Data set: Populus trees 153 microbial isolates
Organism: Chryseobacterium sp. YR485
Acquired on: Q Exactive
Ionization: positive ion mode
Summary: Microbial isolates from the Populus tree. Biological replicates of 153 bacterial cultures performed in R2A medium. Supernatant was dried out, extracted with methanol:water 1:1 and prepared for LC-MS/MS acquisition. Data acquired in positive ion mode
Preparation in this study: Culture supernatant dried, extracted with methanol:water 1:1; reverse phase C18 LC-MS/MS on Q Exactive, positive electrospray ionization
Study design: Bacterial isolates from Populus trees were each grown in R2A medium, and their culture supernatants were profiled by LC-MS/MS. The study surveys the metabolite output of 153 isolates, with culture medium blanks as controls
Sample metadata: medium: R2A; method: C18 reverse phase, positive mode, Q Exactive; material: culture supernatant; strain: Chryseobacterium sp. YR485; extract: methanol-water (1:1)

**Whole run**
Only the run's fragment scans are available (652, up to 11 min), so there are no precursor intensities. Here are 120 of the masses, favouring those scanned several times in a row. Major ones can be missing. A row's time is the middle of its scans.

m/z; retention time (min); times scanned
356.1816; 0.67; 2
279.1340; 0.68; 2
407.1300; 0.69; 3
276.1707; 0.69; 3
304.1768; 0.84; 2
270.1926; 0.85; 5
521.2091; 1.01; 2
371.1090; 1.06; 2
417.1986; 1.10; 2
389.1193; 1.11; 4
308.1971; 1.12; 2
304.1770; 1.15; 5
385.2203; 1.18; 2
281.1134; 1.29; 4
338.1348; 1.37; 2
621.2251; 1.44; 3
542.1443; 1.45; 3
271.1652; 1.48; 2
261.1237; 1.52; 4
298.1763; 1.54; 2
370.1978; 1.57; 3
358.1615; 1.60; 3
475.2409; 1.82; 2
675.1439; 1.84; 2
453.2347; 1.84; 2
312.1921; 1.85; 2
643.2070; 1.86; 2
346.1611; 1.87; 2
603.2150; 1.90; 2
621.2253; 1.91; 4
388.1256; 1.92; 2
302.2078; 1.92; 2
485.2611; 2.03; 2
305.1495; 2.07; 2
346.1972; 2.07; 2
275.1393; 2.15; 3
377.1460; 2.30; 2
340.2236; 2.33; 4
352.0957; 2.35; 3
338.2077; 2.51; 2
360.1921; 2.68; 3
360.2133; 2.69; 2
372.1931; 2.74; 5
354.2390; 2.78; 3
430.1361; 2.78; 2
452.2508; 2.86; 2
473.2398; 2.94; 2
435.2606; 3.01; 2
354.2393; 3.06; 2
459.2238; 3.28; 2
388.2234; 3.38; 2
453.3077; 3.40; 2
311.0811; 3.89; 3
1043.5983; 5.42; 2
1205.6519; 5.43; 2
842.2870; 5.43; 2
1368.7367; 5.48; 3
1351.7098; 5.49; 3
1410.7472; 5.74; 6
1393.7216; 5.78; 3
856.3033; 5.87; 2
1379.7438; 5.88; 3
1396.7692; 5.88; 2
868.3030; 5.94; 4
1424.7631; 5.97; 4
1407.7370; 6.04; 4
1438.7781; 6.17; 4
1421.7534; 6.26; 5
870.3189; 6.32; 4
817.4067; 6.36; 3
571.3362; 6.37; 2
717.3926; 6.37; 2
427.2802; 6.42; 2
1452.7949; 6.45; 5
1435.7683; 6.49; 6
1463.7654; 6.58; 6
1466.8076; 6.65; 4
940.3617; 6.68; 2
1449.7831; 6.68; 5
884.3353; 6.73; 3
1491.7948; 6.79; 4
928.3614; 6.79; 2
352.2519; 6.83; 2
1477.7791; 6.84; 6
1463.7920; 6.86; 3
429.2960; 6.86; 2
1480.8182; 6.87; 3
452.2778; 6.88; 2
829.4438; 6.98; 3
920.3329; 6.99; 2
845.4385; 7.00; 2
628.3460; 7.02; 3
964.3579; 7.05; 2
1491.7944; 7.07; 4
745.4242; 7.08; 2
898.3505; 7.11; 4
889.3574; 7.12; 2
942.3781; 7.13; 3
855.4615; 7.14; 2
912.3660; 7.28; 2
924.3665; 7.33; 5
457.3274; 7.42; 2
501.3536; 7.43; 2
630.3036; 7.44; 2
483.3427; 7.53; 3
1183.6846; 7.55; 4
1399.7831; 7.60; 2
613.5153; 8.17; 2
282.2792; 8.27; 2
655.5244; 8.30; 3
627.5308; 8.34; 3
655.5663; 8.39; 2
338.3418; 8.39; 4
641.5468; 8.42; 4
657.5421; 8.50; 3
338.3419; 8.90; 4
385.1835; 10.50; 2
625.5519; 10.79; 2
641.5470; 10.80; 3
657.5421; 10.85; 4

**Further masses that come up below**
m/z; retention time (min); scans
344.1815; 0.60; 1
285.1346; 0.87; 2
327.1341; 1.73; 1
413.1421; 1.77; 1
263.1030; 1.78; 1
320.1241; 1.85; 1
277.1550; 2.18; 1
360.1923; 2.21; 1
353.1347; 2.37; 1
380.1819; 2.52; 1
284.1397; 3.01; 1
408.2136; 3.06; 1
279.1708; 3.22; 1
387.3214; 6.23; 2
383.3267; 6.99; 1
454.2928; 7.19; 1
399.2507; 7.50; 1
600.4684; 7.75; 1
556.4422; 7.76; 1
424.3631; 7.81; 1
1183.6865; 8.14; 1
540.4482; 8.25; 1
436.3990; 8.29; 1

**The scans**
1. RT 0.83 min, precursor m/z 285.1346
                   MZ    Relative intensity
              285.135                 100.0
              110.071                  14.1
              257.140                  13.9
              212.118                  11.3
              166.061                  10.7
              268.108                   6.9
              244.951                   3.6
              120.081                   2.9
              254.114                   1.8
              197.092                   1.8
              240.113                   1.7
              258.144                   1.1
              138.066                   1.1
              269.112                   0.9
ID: [M+H]+ of C15H16N4O2; a weak lead is CYCLO(-HIS-PHE), O=C1NC(Cc2cnc[nH]2)C(=O)NC1Cc1ccccc1 or something close to it. Likely class: Carboxylic acids and derivatives.
Fragment ions:
  110.071 C5H8N3+
  120.081 C8H10N+
  138.066 C6H8N3O+
  166.061 C7H8N3O2+
  212.118 C13H14N3+
  240.113 C14H14N3O+
  257.140 C14H17N4O+
  268.108 C15H14N3O2+
  285.135 precursor

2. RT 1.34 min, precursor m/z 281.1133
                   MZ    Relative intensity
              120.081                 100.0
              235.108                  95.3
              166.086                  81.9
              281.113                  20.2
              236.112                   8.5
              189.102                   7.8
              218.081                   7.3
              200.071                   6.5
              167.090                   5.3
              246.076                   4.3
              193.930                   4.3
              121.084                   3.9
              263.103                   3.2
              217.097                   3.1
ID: [M+H]+ of C13H16N2O5. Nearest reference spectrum Asp-Phe, NC(CC(=O)O)C(O)=NC(Cc1ccccc1)C(=O)O; the fit is partial, so an isomer is as likely.
Fragment ions:
  120.081 C8H10N+
  166.086 C9H12NO2+
  200.071 C12H10NO2+
  217.097 C12H13N2O2+
  235.108 C12H15N2O3+
  246.076 C13H12NO4+
  281.113 precursor

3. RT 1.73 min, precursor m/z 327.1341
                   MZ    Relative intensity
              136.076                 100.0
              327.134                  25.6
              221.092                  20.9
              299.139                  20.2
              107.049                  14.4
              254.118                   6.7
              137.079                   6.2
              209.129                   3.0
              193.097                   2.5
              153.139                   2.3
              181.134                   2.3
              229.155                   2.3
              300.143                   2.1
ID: [M+H]+ of C18H18N2O4; a weak lead is O=C1NC(Cc2ccc(O)cc2)C(=O)NC1Cc1ccc(O)cc1 or something close to it.
Fragment ions:
  107.049 C7H7O+
  136.076 C8H10NO+
  221.092 C11H13N2O3+
  254.118 C16H16NO2+
  299.139 C17H19N2O3+
  327.134 precursor

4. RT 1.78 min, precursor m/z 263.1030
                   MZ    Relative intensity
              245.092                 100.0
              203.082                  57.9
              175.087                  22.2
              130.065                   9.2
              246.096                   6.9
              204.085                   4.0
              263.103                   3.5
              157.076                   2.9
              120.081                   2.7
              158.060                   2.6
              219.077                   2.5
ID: [M+H]+ of C13H14N2O4; a weak lead is O=C(O)CC1NC(=O)C(Cc2ccccc2)NC1=O or something close to it.
Fragment ions:
  130.065 C9H8N+
  175.087 C10H11N2O+
  203.082 C11H11N2O2+
  245.092 C13H13N2O3+
  263.103 precursor

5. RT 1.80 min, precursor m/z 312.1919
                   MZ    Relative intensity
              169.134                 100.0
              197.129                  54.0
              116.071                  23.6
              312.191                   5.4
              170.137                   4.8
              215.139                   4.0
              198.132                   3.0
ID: [M+H]+ of C15H25N3O4; a weak lead is Pro-Val-Pro, CC(C)C(NC(=O)C1CCCN1)C(=O)N1CCCC1C(=O)O or something close to it.
Ranked candidates for C15H25N3O4 [M+H]+:
  Pro-Val-Pro, CC(C)C(NC(=O)C1CCCN1)C(=O)N1CCCC1C(=O)O 0.30
  Val-pro-pro, CC(C)C(N)C(=O)N1CCCC1C(=O)N1CCCC1C(=O)O 0.11
  not listed 0.59
Fragment ions:
  116.071 C5H10NO2+
  169.134 C9H17N2O+
  197.129 C10H17N2O2+
  312.191 precursor

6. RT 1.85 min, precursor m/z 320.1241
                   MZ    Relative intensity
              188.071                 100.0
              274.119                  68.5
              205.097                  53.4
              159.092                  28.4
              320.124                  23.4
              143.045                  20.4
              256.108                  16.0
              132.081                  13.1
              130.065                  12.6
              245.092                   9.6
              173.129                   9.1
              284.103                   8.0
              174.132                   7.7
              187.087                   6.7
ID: [M+H]+ of C15H17N3O5; a weak lead is NC(CC(=O)NC(Cc1c[nH]c2ccccc12)C(=O)O)C(=O)O or something close to it. Likely class: Carboxylic acids and derivatives.
Ranked candidates for C15H17N3O5 [M+H]+:
  NC(CC(=O)NC(Cc1c[nH]c2ccccc12)C(=O)O)C(=O)O 0.40
  aspartyltryptophan, NC(CC(=O)O)C(=O)NC(Cc1c[nH]c2ccccc12)C(=O)O 0.21
  not listed 0.39
Fragment ions:
  130.065 C9H8N+
  132.081 C9H10N+
  143.045 C5H7N2O3+
  159.092 C10H11N2+
  187.087 C11H11N2O+
  188.071 C11H10NO2+
  205.097 C11H13N2O2+
  245.092 C13H13N2O3+
  256.108 C14H14N3O2+
  274.119 C14H16N3O3+
  284.103 C15H14N3O3+
  320.124 precursor

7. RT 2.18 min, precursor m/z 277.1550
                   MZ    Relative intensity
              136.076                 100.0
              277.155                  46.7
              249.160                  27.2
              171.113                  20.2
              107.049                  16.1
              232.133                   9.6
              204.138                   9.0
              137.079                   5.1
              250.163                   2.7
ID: Tentative: Cyclo(Tyr-Leu) (C15H20N2O3, [M+H]+), CC(C)CC1NC(=O)C(Cc2ccc(O)cc2)NC1=O, or a close isomer.
Fragment ions:
  107.049 C7H7O+
  136.076 C8H10NO+
  171.113 C8H15N2O2+
  232.133 C14H18NO2+
  249.160 C14H21N2O2+
  277.155 precursor

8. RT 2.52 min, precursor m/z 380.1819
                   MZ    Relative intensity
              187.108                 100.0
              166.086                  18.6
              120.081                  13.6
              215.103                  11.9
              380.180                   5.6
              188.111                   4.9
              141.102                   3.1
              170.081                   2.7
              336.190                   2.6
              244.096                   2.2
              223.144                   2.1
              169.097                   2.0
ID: [M+H]+ of C18H25N3O6; a weak lead is Asp-Val-Phe, CC(C)C(NC(=O)C(N)CC(=O)O)C(=O)NC(Cc1ccccc1)C(=O)O or something close to it.
Fragment ions:
  120.081 C8H10N+
  166.086 C9H12NO2+
  187.108 C8H15N2O3+
  215.103 C9H15N2O4+
  380.180 precursor

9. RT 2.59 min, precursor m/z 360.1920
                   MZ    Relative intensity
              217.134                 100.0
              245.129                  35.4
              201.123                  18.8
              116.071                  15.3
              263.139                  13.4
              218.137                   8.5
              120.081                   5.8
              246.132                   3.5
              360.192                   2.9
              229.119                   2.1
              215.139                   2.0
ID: Likely Pro-Phe-Pro, O=C(NC(Cc1ccccc1)C(=O)N1CCCC1C(=O)O)C1CCCN1 or a close isomer (C19H25N3O4, [M+H]+).
Fragment ions:
  116.071 C5H10NO2+
  120.081 C8H10N+
  201.123 C9H17N2O3+
  217.134 C13H17N2O+
  245.129 C14H17N2O2+
  263.139 C14H19N2O3+
  360.192 precursor

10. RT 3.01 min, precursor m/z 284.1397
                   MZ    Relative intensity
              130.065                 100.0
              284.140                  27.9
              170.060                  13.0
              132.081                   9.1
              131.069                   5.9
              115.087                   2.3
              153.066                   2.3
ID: [M+H]+ of cyclo(L-Trp-L-Pro) (C16H17N3O2); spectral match. O=C1NC(Cc2c[nH]c3ccccc23)C(=O)N2CCCC12 No standard was run, so an isomer is possible.
Fragment ions:
  115.087 C5H11N2O+
  130.065 C9H8N+ indolylmethyl (quinolinium)
  132.081 C9H10N+ from *Cc1c[nH]c2ccccc12
  153.066 C7H9N2O2+ from *C1NC(=O)C2CCCN2C1=O
  170.060 C11H8NO+
  284.140 precursor

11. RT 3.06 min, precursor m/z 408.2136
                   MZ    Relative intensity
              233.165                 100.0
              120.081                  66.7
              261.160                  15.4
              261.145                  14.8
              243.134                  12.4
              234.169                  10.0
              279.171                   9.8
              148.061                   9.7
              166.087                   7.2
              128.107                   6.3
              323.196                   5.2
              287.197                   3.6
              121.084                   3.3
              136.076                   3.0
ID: [M+H]+ of C20H29N3O6; a weak lead is Phe-Leu-Glu, CC(C)CC(NC(=O)C(N)Cc1ccccc1)C(=O)NC(CCC(=O)O)C(=O)O or something close to it.
Ranked candidates for C20H29N3O6 [M+H]+:
  Phe-Leu-Glu, CC(C)CC(NC(=O)C(N)Cc1ccccc1)C(=O)NC(CCC(=O)O)C(=O)O 0.15
  Phe-Ile-Glu, CCC(C)C(NC(=O)C(N)Cc1ccccc1)C(=O)NC(CCC(=O)O)C(=O)O 0.11
  Ile-Phe-Glu, CCC(C)C(N)C(=O)NC(Cc1ccccc1)C(=O)NC(CCC(=O)O)C(=O)O 0.03
  not listed 0.71
Fragment ions:
  120.081 C8H10N+
  128.107 C7H14NO+
  148.061 C5H10NO4+
  166.087 C9H12NO2+
  233.165 C14H21N2O+
  243.134 C11H19N2O4+
  261.145 C11H21N2O5+
  261.160 C15H21N2O2+
  279.171 C15H23N2O3+
  323.196 C17H27N2O4+

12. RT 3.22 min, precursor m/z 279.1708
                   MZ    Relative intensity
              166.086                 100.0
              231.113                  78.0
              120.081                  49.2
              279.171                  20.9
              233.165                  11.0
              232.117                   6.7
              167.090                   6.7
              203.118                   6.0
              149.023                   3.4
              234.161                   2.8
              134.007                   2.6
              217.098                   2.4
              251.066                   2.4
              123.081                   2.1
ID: [M+H]+ of C15H22N2O3; a weak lead is H-Leu-Phe-OH, CC(C)CC(N)C(=O)NC(Cc1ccccc1)C(=O)O or something close to it.
Fragment ions:
  120.081 C8H10N+
  166.086 C9H12NO2+
  203.118 C12H15N2O+
  231.113 C13H15N2O2+
  233.165 C14H21N2O+
  279.171 precursor

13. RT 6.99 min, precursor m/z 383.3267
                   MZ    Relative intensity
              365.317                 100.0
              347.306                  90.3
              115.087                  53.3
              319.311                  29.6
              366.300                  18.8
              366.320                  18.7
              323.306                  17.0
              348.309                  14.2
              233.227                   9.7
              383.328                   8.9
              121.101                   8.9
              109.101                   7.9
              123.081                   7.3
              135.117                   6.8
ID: Likely the lipid FA 17:1 amide of ornithine (C22H42N2O3, [M+H]+).
Fragment ions:
  109.101 C8H13+
  115.087 C5H11N2O+
  121.101 C9H13+
  123.081 C8H11O+
  135.117 C10H15+
  233.227 C17H29+
  319.311 C21H39N2+
  323.306 C20H39N2O+
  347.306 C22H39N2O+
  365.317 C22H41N2O2+
  366.300 C22H40NO3+
  383.328 precursor

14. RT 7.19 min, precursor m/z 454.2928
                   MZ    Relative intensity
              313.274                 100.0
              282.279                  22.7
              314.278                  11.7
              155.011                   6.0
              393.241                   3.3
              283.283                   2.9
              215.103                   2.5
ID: lysophosphatidylethanolamine; LPE 16:0; C21H44NO7P; [M+H]+.
Fragment ions:
  155.011 C3H8O5P+
  282.279 C18H36NO+
  313.274 C19H37O3+

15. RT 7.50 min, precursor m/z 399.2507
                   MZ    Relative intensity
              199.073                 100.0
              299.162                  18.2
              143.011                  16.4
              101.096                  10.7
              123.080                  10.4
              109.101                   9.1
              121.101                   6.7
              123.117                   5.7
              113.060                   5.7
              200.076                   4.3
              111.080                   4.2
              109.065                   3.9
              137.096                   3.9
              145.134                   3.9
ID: [M+H]+ of C18H39O7P, probably Tri(butoxyethyl)phosphate, CCCCOCCOP(=O)(OCCOCCCC)OCCOCCCC. Likely class: Organic phosphoric acids and derivatives.
Ranked candidates for C18H39O7P [M+H]+:
  Tri(butoxyethyl)phosphate, CCCCOCCOP(=O)(OCCOCCCC)OCCOCCCC 0.89
  not listed 0.11
Fragment ions:
  101.096 C6H13O+ from *CCOCCCC
  109.101 C8H13+
  111.080 C7H11O+
  113.060 C6H9O2+
  121.101 C9H13+
  123.080 C8H11O+
  123.117 C9H15+
  143.011 C2H8O5P+
  199.073 C6H16O5P+
  299.162 C12H28O6P+ from *OP(=O)(OCCOCCCC)OCCOCCCC

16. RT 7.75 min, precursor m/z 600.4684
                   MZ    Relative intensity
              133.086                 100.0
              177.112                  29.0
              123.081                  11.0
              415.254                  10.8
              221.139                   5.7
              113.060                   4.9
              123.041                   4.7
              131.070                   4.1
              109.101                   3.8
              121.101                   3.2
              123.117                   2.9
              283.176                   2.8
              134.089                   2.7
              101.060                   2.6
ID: Likely Polidocanol, CCCCCCCCCCCCOCCOCCOCCOCCOCCOCCOCCOCCOCCO or a close isomer (C30H62O10, [M+NH4]+).
Fragment ions:
  113.060 C6H9O2+
  123.081 C8H11O+
  131.070 C6H11O3+
  133.086 C6H13O3+
  177.112 C8H17O4+
  221.139 C10H21O5+
  415.254 C18H39O10+

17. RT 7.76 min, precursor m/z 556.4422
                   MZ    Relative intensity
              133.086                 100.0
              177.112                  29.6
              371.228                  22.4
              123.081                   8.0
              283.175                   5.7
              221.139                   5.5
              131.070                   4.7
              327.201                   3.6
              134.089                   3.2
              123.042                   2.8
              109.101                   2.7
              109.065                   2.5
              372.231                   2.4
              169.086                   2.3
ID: [M+NH4]+ of C28H58O9; a weak lead is Octaethylene glycol monododecyl ether, CCCCCCCCCCCCOCCOCCOCCOCCOCCOCCOCCOCCO or something close to it. Likely class: Organooxygen compounds.
Fragment ions:
  123.081 C8H11O+
  131.070 C6H11O3+
  133.086 C6H13O3+
  177.112 C8H17O4+
  221.139 C10H21O5+
  283.175 C12H27O7+
  371.228 C16H35O9+

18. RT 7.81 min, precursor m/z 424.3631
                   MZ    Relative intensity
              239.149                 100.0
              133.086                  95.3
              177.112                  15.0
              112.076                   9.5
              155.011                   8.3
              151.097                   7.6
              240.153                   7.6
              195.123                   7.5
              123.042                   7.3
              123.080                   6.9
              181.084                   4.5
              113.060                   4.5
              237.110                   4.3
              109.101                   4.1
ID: Likely Laureth-5, CCCCCCCCCCCCOCCOCCOCCOCCOCCO or a close isomer (C22H46O6, [M+NH4]+).
Ranked candidates for C22H46O6 [M+NH4]+:
  Laureth-5, CCCCCCCCCCCCOCCOCCOCCOCCOCCO 0.43
  CCCCCCCCCCC(C)OCCOCCOCCOCCOCCO 0.17
  CCCCCCCCCC(CC)OCCOCCOCCOCCOCCO 0.04
  CCCCCCCC(CCCC)OCCOCCOCCOCCOCCO 0.03
  not listed 0.33
Fragment ions:
  109.101 C8H13+
  113.060 C6H9O2+
  123.080 C8H11O+
  151.097 C6H15O4+
  195.123 C8H19O5+
  239.149 C10H23O6+

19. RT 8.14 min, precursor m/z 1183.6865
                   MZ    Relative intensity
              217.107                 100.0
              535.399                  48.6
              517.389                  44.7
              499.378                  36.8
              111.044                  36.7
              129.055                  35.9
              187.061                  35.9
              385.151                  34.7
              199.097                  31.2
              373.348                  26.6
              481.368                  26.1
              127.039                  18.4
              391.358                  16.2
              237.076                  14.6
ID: [M+H]+ of C58H102O24; a weak lead is CCCCCCCCCCCC(=O)OC1C(OC2C(C)OC3OC4C(OC(CCCCC)CCCCCCCCCC(=O)OC3C2O)OC(C)C(O)C4O)OC(C)C(OC2OC(C)C(O)C(O)C2O)C1OC1OC(CO)C(O)C(O)C1O or something close to it.
Fragment ions:
  111.044 C6H7O2+
  127.039 C6H7O3+
  129.055 C6H9O3+
  187.061 C8H11O5+
  199.097 C10H15O4+
  217.107 C10H17O5+
  237.076 C12H13O5+
  373.348 C26H45O+
  385.151 C18H25O9+
  391.358 C26H47O2+
  481.368 C32H49O3+
  499.378 C32H51O4+
  517.389 C32H53O5+

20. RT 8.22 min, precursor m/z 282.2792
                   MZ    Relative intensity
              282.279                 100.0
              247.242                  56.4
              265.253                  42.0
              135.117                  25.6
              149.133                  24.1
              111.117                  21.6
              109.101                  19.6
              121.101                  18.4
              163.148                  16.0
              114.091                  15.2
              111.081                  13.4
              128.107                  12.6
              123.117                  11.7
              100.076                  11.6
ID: A weak lead: FA 18:1 amide, C18H35NO, [M+H]+.
Fragment ions:
  100.076 C5H10NO+
  109.101 C8H13+
  111.081 C7H11O+
  111.117 C8H15+
  114.091 C6H12NO+
  121.101 C9H13+
  123.117 C9H15+
  128.107 C7H14NO+
  135.117 C10H15+
  149.133 C11H17+
  247.242 C18H31+
  265.253 C18H33O+
  282.279 precursor

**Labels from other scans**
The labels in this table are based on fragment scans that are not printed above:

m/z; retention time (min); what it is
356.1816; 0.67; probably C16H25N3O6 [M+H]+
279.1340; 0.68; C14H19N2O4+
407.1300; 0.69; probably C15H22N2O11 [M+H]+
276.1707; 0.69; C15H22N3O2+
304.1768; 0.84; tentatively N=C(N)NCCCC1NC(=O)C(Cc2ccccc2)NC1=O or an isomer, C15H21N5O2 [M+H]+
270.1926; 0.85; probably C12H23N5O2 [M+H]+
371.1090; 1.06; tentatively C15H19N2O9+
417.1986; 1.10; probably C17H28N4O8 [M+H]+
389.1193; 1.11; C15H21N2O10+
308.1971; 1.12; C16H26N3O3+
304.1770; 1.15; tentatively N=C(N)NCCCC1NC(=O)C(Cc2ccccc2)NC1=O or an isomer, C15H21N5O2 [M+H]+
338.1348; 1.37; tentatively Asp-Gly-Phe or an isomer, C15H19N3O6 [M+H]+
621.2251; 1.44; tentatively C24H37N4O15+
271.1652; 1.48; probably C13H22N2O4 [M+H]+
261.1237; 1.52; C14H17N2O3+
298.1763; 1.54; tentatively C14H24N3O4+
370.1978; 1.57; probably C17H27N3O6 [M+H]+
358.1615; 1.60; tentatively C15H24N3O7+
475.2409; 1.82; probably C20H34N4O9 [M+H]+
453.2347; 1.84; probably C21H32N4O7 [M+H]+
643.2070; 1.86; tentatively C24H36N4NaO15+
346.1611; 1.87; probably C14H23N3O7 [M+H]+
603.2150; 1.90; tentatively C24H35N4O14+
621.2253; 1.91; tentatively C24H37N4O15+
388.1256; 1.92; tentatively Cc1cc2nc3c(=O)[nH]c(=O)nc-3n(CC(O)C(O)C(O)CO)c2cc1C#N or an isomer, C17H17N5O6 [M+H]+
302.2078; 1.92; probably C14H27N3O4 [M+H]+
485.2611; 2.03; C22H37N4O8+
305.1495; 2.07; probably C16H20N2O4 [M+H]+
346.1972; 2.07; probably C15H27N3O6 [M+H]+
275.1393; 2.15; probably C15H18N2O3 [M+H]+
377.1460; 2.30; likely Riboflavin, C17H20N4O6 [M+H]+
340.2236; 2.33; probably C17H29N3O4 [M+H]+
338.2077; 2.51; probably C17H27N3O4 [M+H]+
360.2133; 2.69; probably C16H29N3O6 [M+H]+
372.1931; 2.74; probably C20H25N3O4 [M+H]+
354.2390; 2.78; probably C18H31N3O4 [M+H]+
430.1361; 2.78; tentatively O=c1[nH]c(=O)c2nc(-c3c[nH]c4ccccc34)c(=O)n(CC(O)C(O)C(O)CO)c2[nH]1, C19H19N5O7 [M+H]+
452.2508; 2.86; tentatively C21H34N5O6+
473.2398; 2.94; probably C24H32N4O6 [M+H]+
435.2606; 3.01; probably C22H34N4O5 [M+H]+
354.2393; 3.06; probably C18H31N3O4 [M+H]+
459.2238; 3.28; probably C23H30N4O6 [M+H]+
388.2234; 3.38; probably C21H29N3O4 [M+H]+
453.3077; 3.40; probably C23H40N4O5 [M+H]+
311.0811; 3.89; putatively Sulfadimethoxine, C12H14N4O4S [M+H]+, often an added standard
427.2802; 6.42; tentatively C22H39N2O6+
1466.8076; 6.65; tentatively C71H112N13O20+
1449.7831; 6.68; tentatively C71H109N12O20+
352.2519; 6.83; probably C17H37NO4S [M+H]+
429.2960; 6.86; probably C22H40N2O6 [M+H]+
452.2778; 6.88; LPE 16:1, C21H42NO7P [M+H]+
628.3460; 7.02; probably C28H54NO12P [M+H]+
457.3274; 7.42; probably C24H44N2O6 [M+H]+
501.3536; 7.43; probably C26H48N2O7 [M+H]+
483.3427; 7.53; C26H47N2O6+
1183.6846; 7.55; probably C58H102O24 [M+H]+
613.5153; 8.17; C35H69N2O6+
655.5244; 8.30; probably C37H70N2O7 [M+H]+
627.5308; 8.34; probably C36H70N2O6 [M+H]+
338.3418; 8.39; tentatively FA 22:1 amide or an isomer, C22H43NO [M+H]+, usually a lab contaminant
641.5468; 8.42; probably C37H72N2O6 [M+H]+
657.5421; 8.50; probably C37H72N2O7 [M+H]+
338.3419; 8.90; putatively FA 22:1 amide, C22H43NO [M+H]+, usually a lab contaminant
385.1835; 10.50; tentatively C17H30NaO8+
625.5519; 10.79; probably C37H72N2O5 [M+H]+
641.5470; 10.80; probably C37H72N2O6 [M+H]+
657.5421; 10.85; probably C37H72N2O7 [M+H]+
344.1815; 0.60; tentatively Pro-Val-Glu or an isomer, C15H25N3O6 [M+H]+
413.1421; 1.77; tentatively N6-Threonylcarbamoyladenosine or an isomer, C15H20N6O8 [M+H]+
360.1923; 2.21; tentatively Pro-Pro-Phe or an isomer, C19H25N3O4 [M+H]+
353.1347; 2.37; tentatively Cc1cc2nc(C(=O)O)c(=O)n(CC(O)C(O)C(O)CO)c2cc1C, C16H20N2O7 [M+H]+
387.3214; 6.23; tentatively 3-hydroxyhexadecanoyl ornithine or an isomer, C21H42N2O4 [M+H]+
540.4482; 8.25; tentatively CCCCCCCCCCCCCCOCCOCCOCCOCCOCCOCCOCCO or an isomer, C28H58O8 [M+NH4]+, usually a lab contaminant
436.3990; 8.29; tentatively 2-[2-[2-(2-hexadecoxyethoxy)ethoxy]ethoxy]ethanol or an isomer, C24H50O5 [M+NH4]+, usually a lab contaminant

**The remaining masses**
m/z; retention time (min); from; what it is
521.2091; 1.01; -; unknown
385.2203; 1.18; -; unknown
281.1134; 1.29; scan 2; tentatively Asp-Phe or an isomer, C13H16N2O5 [M+H]+
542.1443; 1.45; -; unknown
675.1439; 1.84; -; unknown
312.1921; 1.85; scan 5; tentatively Pro-Val-Pro or an isomer, C15H25N3O4 [M+H]+
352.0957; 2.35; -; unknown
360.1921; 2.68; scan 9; likely Pro-Phe-Pro or an isomer, C19H25N3O4 [M+H]+
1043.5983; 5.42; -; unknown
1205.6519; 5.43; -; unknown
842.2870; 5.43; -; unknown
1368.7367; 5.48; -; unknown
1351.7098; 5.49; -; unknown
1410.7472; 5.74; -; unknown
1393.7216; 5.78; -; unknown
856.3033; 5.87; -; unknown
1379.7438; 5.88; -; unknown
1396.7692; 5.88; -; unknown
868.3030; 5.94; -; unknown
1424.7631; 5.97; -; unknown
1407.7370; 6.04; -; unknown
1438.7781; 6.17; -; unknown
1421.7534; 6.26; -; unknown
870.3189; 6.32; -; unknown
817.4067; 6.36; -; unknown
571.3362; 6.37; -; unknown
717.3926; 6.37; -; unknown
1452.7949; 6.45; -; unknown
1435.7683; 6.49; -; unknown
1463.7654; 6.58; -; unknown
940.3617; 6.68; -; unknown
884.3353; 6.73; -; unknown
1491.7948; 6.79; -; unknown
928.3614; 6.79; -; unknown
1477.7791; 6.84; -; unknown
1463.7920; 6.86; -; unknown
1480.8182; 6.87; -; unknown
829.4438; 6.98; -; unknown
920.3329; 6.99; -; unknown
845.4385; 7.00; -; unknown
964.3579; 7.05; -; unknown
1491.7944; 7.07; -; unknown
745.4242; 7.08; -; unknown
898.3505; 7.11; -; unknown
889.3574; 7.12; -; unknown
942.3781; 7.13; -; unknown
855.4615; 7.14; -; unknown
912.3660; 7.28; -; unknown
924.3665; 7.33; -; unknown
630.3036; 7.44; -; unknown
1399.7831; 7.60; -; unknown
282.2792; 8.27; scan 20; tentatively FA 18:1 amide, C18H35NO [M+H]+, usually a lab contaminant
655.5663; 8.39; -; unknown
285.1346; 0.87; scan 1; tentatively CYCLO(-HIS-PHE) or an isomer, C15H16N4O2 [M+H]+
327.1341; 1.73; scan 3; tentatively O=C1NC(Cc2ccc(O)cc2)C(=O)NC1Cc1ccc(O)cc1 or an isomer, C18H18N2O4 [M+H]+
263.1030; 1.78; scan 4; tentatively O=C(O)CC1NC(=O)C(Cc2ccccc2)NC1=O or an isomer, C13H14N2O4 [M+H]+
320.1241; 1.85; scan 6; tentatively NC(CC(=O)NC(Cc1c[nH]c2ccccc12)C(=O)O)C(=O)O or an isomer, C15H17N3O5 [M+H]+
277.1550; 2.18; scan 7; tentatively Cyclo(Tyr-Leu) or an isomer, C15H20N2O3 [M+H]+
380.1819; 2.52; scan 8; tentatively Asp-Val-Phe or an isomer, C18H25N3O6 [M+H]+
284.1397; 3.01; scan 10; putatively cyclo(L-Trp-L-Pro), C16H17N3O2 [M+H]+
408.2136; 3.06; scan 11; tentatively Phe-Leu-Glu or an isomer, C20H29N3O6 [M+H]+
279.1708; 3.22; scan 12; tentatively H-Leu-Phe-OH or an isomer, C15H22N2O3 [M+H]+
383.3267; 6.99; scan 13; likely FA 17:1 amide of ornithine, C22H42N2O3 [M+H]+
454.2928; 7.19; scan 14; LPE 16:0, C21H44NO7P [M+H]+
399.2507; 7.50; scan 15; likely Tri(butoxyethyl)phosphate, C18H39O7P [M+H]+, usually a lab contaminant
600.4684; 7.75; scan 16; likely Polidocanol or an isomer, C30H62O10 [M+NH4]+, usually a lab contaminant
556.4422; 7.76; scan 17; tentatively Octaethylene glycol monododecyl ether or an isomer, C28H58O9 [M+NH4]+, usually a lab contaminant
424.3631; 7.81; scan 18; likely Laureth-5 or an isomer, C22H46O6 [M+NH4]+, usually a lab contaminant
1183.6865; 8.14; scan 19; tentatively CCCCCCCCCCCC(=O)OC1C(OC2C(C)OC3OC4C(OC(CCCCC)CCCCCCCCCC(=O)OC3C2O)OC(C)C(O)C4O)OC(C)C(OC2OC(C)C(O)C(O)C2O)C1OC1OC(CO)C(O)C(O)C1O or an isomer, C58H102O24 [M+H]+

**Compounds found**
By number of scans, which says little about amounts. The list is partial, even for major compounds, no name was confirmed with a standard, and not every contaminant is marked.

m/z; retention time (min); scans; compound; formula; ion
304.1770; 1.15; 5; tentatively N=C(N)NCCCC1NC(=O)C(Cc2ccccc2)NC1=O or an isomer; C15H21N5O2; [M+H]+
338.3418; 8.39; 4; tentatively FA 22:1 amide or an isomer, usually a lab contaminant; C22H43NO; [M+H]+
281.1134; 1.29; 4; tentatively Asp-Phe or an isomer; C13H16N2O5; [M+H]+
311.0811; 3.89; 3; putatively Sulfadimethoxine, often an added standard; C12H14N4O4S; [M+H]+
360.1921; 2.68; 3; likely Pro-Phe-Pro or an isomer; C19H25N3O4; [M+H]+
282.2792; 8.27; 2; tentatively FA 18:1 amide, usually a lab contaminant; C18H35NO; [M+H]+
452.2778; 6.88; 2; LPE 16:1; C21H42NO7P; [M+H]+
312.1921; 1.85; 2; tentatively Pro-Val-Pro or an isomer; C15H25N3O4; [M+H]+
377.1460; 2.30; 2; likely Riboflavin; C17H20N4O6; [M+H]+
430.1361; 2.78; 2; tentatively O=c1[nH]c(=O)c2nc(-c3c[nH]c4ccccc34)c(=O)n(CC(O)C(O)C(O)CO)c2[nH]1; C19H19N5O7; [M+H]+
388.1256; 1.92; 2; tentatively Cc1cc2nc3c(=O)[nH]c(=O)nc-3n(CC(O)C(O)C(O)CO)c2cc1C#N or an isomer; C17H17N5O6; [M+H]+
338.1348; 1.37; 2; tentatively Asp-Gly-Phe or an isomer; C15H19N3O6; [M+H]+
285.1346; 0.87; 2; tentatively CYCLO(-HIS-PHE) or an isomer; C15H16N4O2; [M+H]+
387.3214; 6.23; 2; tentatively 3-hydroxyhexadecanoyl ornithine or an isomer; C21H42N2O4; [M+H]+
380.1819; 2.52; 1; tentatively Asp-Val-Phe or an isomer; C18H25N3O6; [M+H]+
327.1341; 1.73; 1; tentatively O=C1NC(Cc2ccc(O)cc2)C(=O)NC1Cc1ccc(O)cc1 or an isomer; C18H18N2O4; [M+H]+
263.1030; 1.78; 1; tentatively O=C(O)CC1NC(=O)C(Cc2ccccc2)NC1=O or an isomer; C13H14N2O4; [M+H]+
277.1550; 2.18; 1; tentatively Cyclo(Tyr-Leu) or an isomer; C15H20N2O3; [M+H]+
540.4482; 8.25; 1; tentatively CCCCCCCCCCCCCCOCCOCCOCCOCCOCCOCCOCCO or an isomer, usually a lab contaminant; C28H58O8; [M+NH4]+
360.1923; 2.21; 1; tentatively Pro-Pro-Phe or an isomer; C19H25N3O4; [M+H]+
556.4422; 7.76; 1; tentatively Octaethylene glycol monododecyl ether or an isomer, usually a lab contaminant; C28H58O9; [M+NH4]+
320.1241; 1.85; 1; tentatively NC(CC(=O)NC(Cc1c[nH]c2ccccc12)C(=O)O)C(=O)O or an isomer; C15H17N3O5; [M+H]+
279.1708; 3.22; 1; tentatively H-Leu-Phe-OH or an isomer; C15H22N2O3; [M+H]+
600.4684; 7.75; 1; likely Polidocanol or an isomer, usually a lab contaminant; C30H62O10; [M+NH4]+
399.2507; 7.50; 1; likely Tri(butoxyethyl)phosphate, usually a lab contaminant; C18H39O7P; [M+H]+
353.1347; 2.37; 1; tentatively Cc1cc2nc(C(=O)O)c(=O)n(CC(O)C(O)C(O)CO)c2cc1C; C16H20N2O7; [M+H]+
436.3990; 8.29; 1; tentatively 2-[2-[2-(2-hexadecoxyethoxy)ethoxy]ethoxy]ethanol or an isomer, usually a lab contaminant; C24H50O5; [M+NH4]+
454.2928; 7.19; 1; LPE 16:0; C21H44NO7P; [M+H]+
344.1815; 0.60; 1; tentatively Pro-Val-Glu or an isomer; C15H25N3O6; [M+H]+
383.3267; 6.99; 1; likely FA 17:1 amide of ornithine; C22H42N2O3; [M+H]+
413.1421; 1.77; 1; tentatively N6-Threonylcarbamoyladenosine or an isomer; C15H20N6O8; [M+H]+
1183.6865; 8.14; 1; tentatively CCCCCCCCCCCC(=O)OC1C(OC2C(C)OC3OC4C(OC(CCCCC)CCCCCCCCCC(=O)OC3C2O)OC(C)C(O)C4O)OC(C)C(OC2OC(C)C(O)C(O)C2O)C1OC1OC(CO)C(O)C(O)C1O or an isomer; C58H102O24; [M+H]+
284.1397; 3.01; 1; putatively cyclo(L-Trp-L-Pro); C16H17N3O2; [M+H]+
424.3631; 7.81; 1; likely Laureth-5 or an isomer, usually a lab contaminant; C22H46O6; [M+NH4]+
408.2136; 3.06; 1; tentatively Phe-Leu-Glu or an isomer; C20H29N3O6; [M+H]+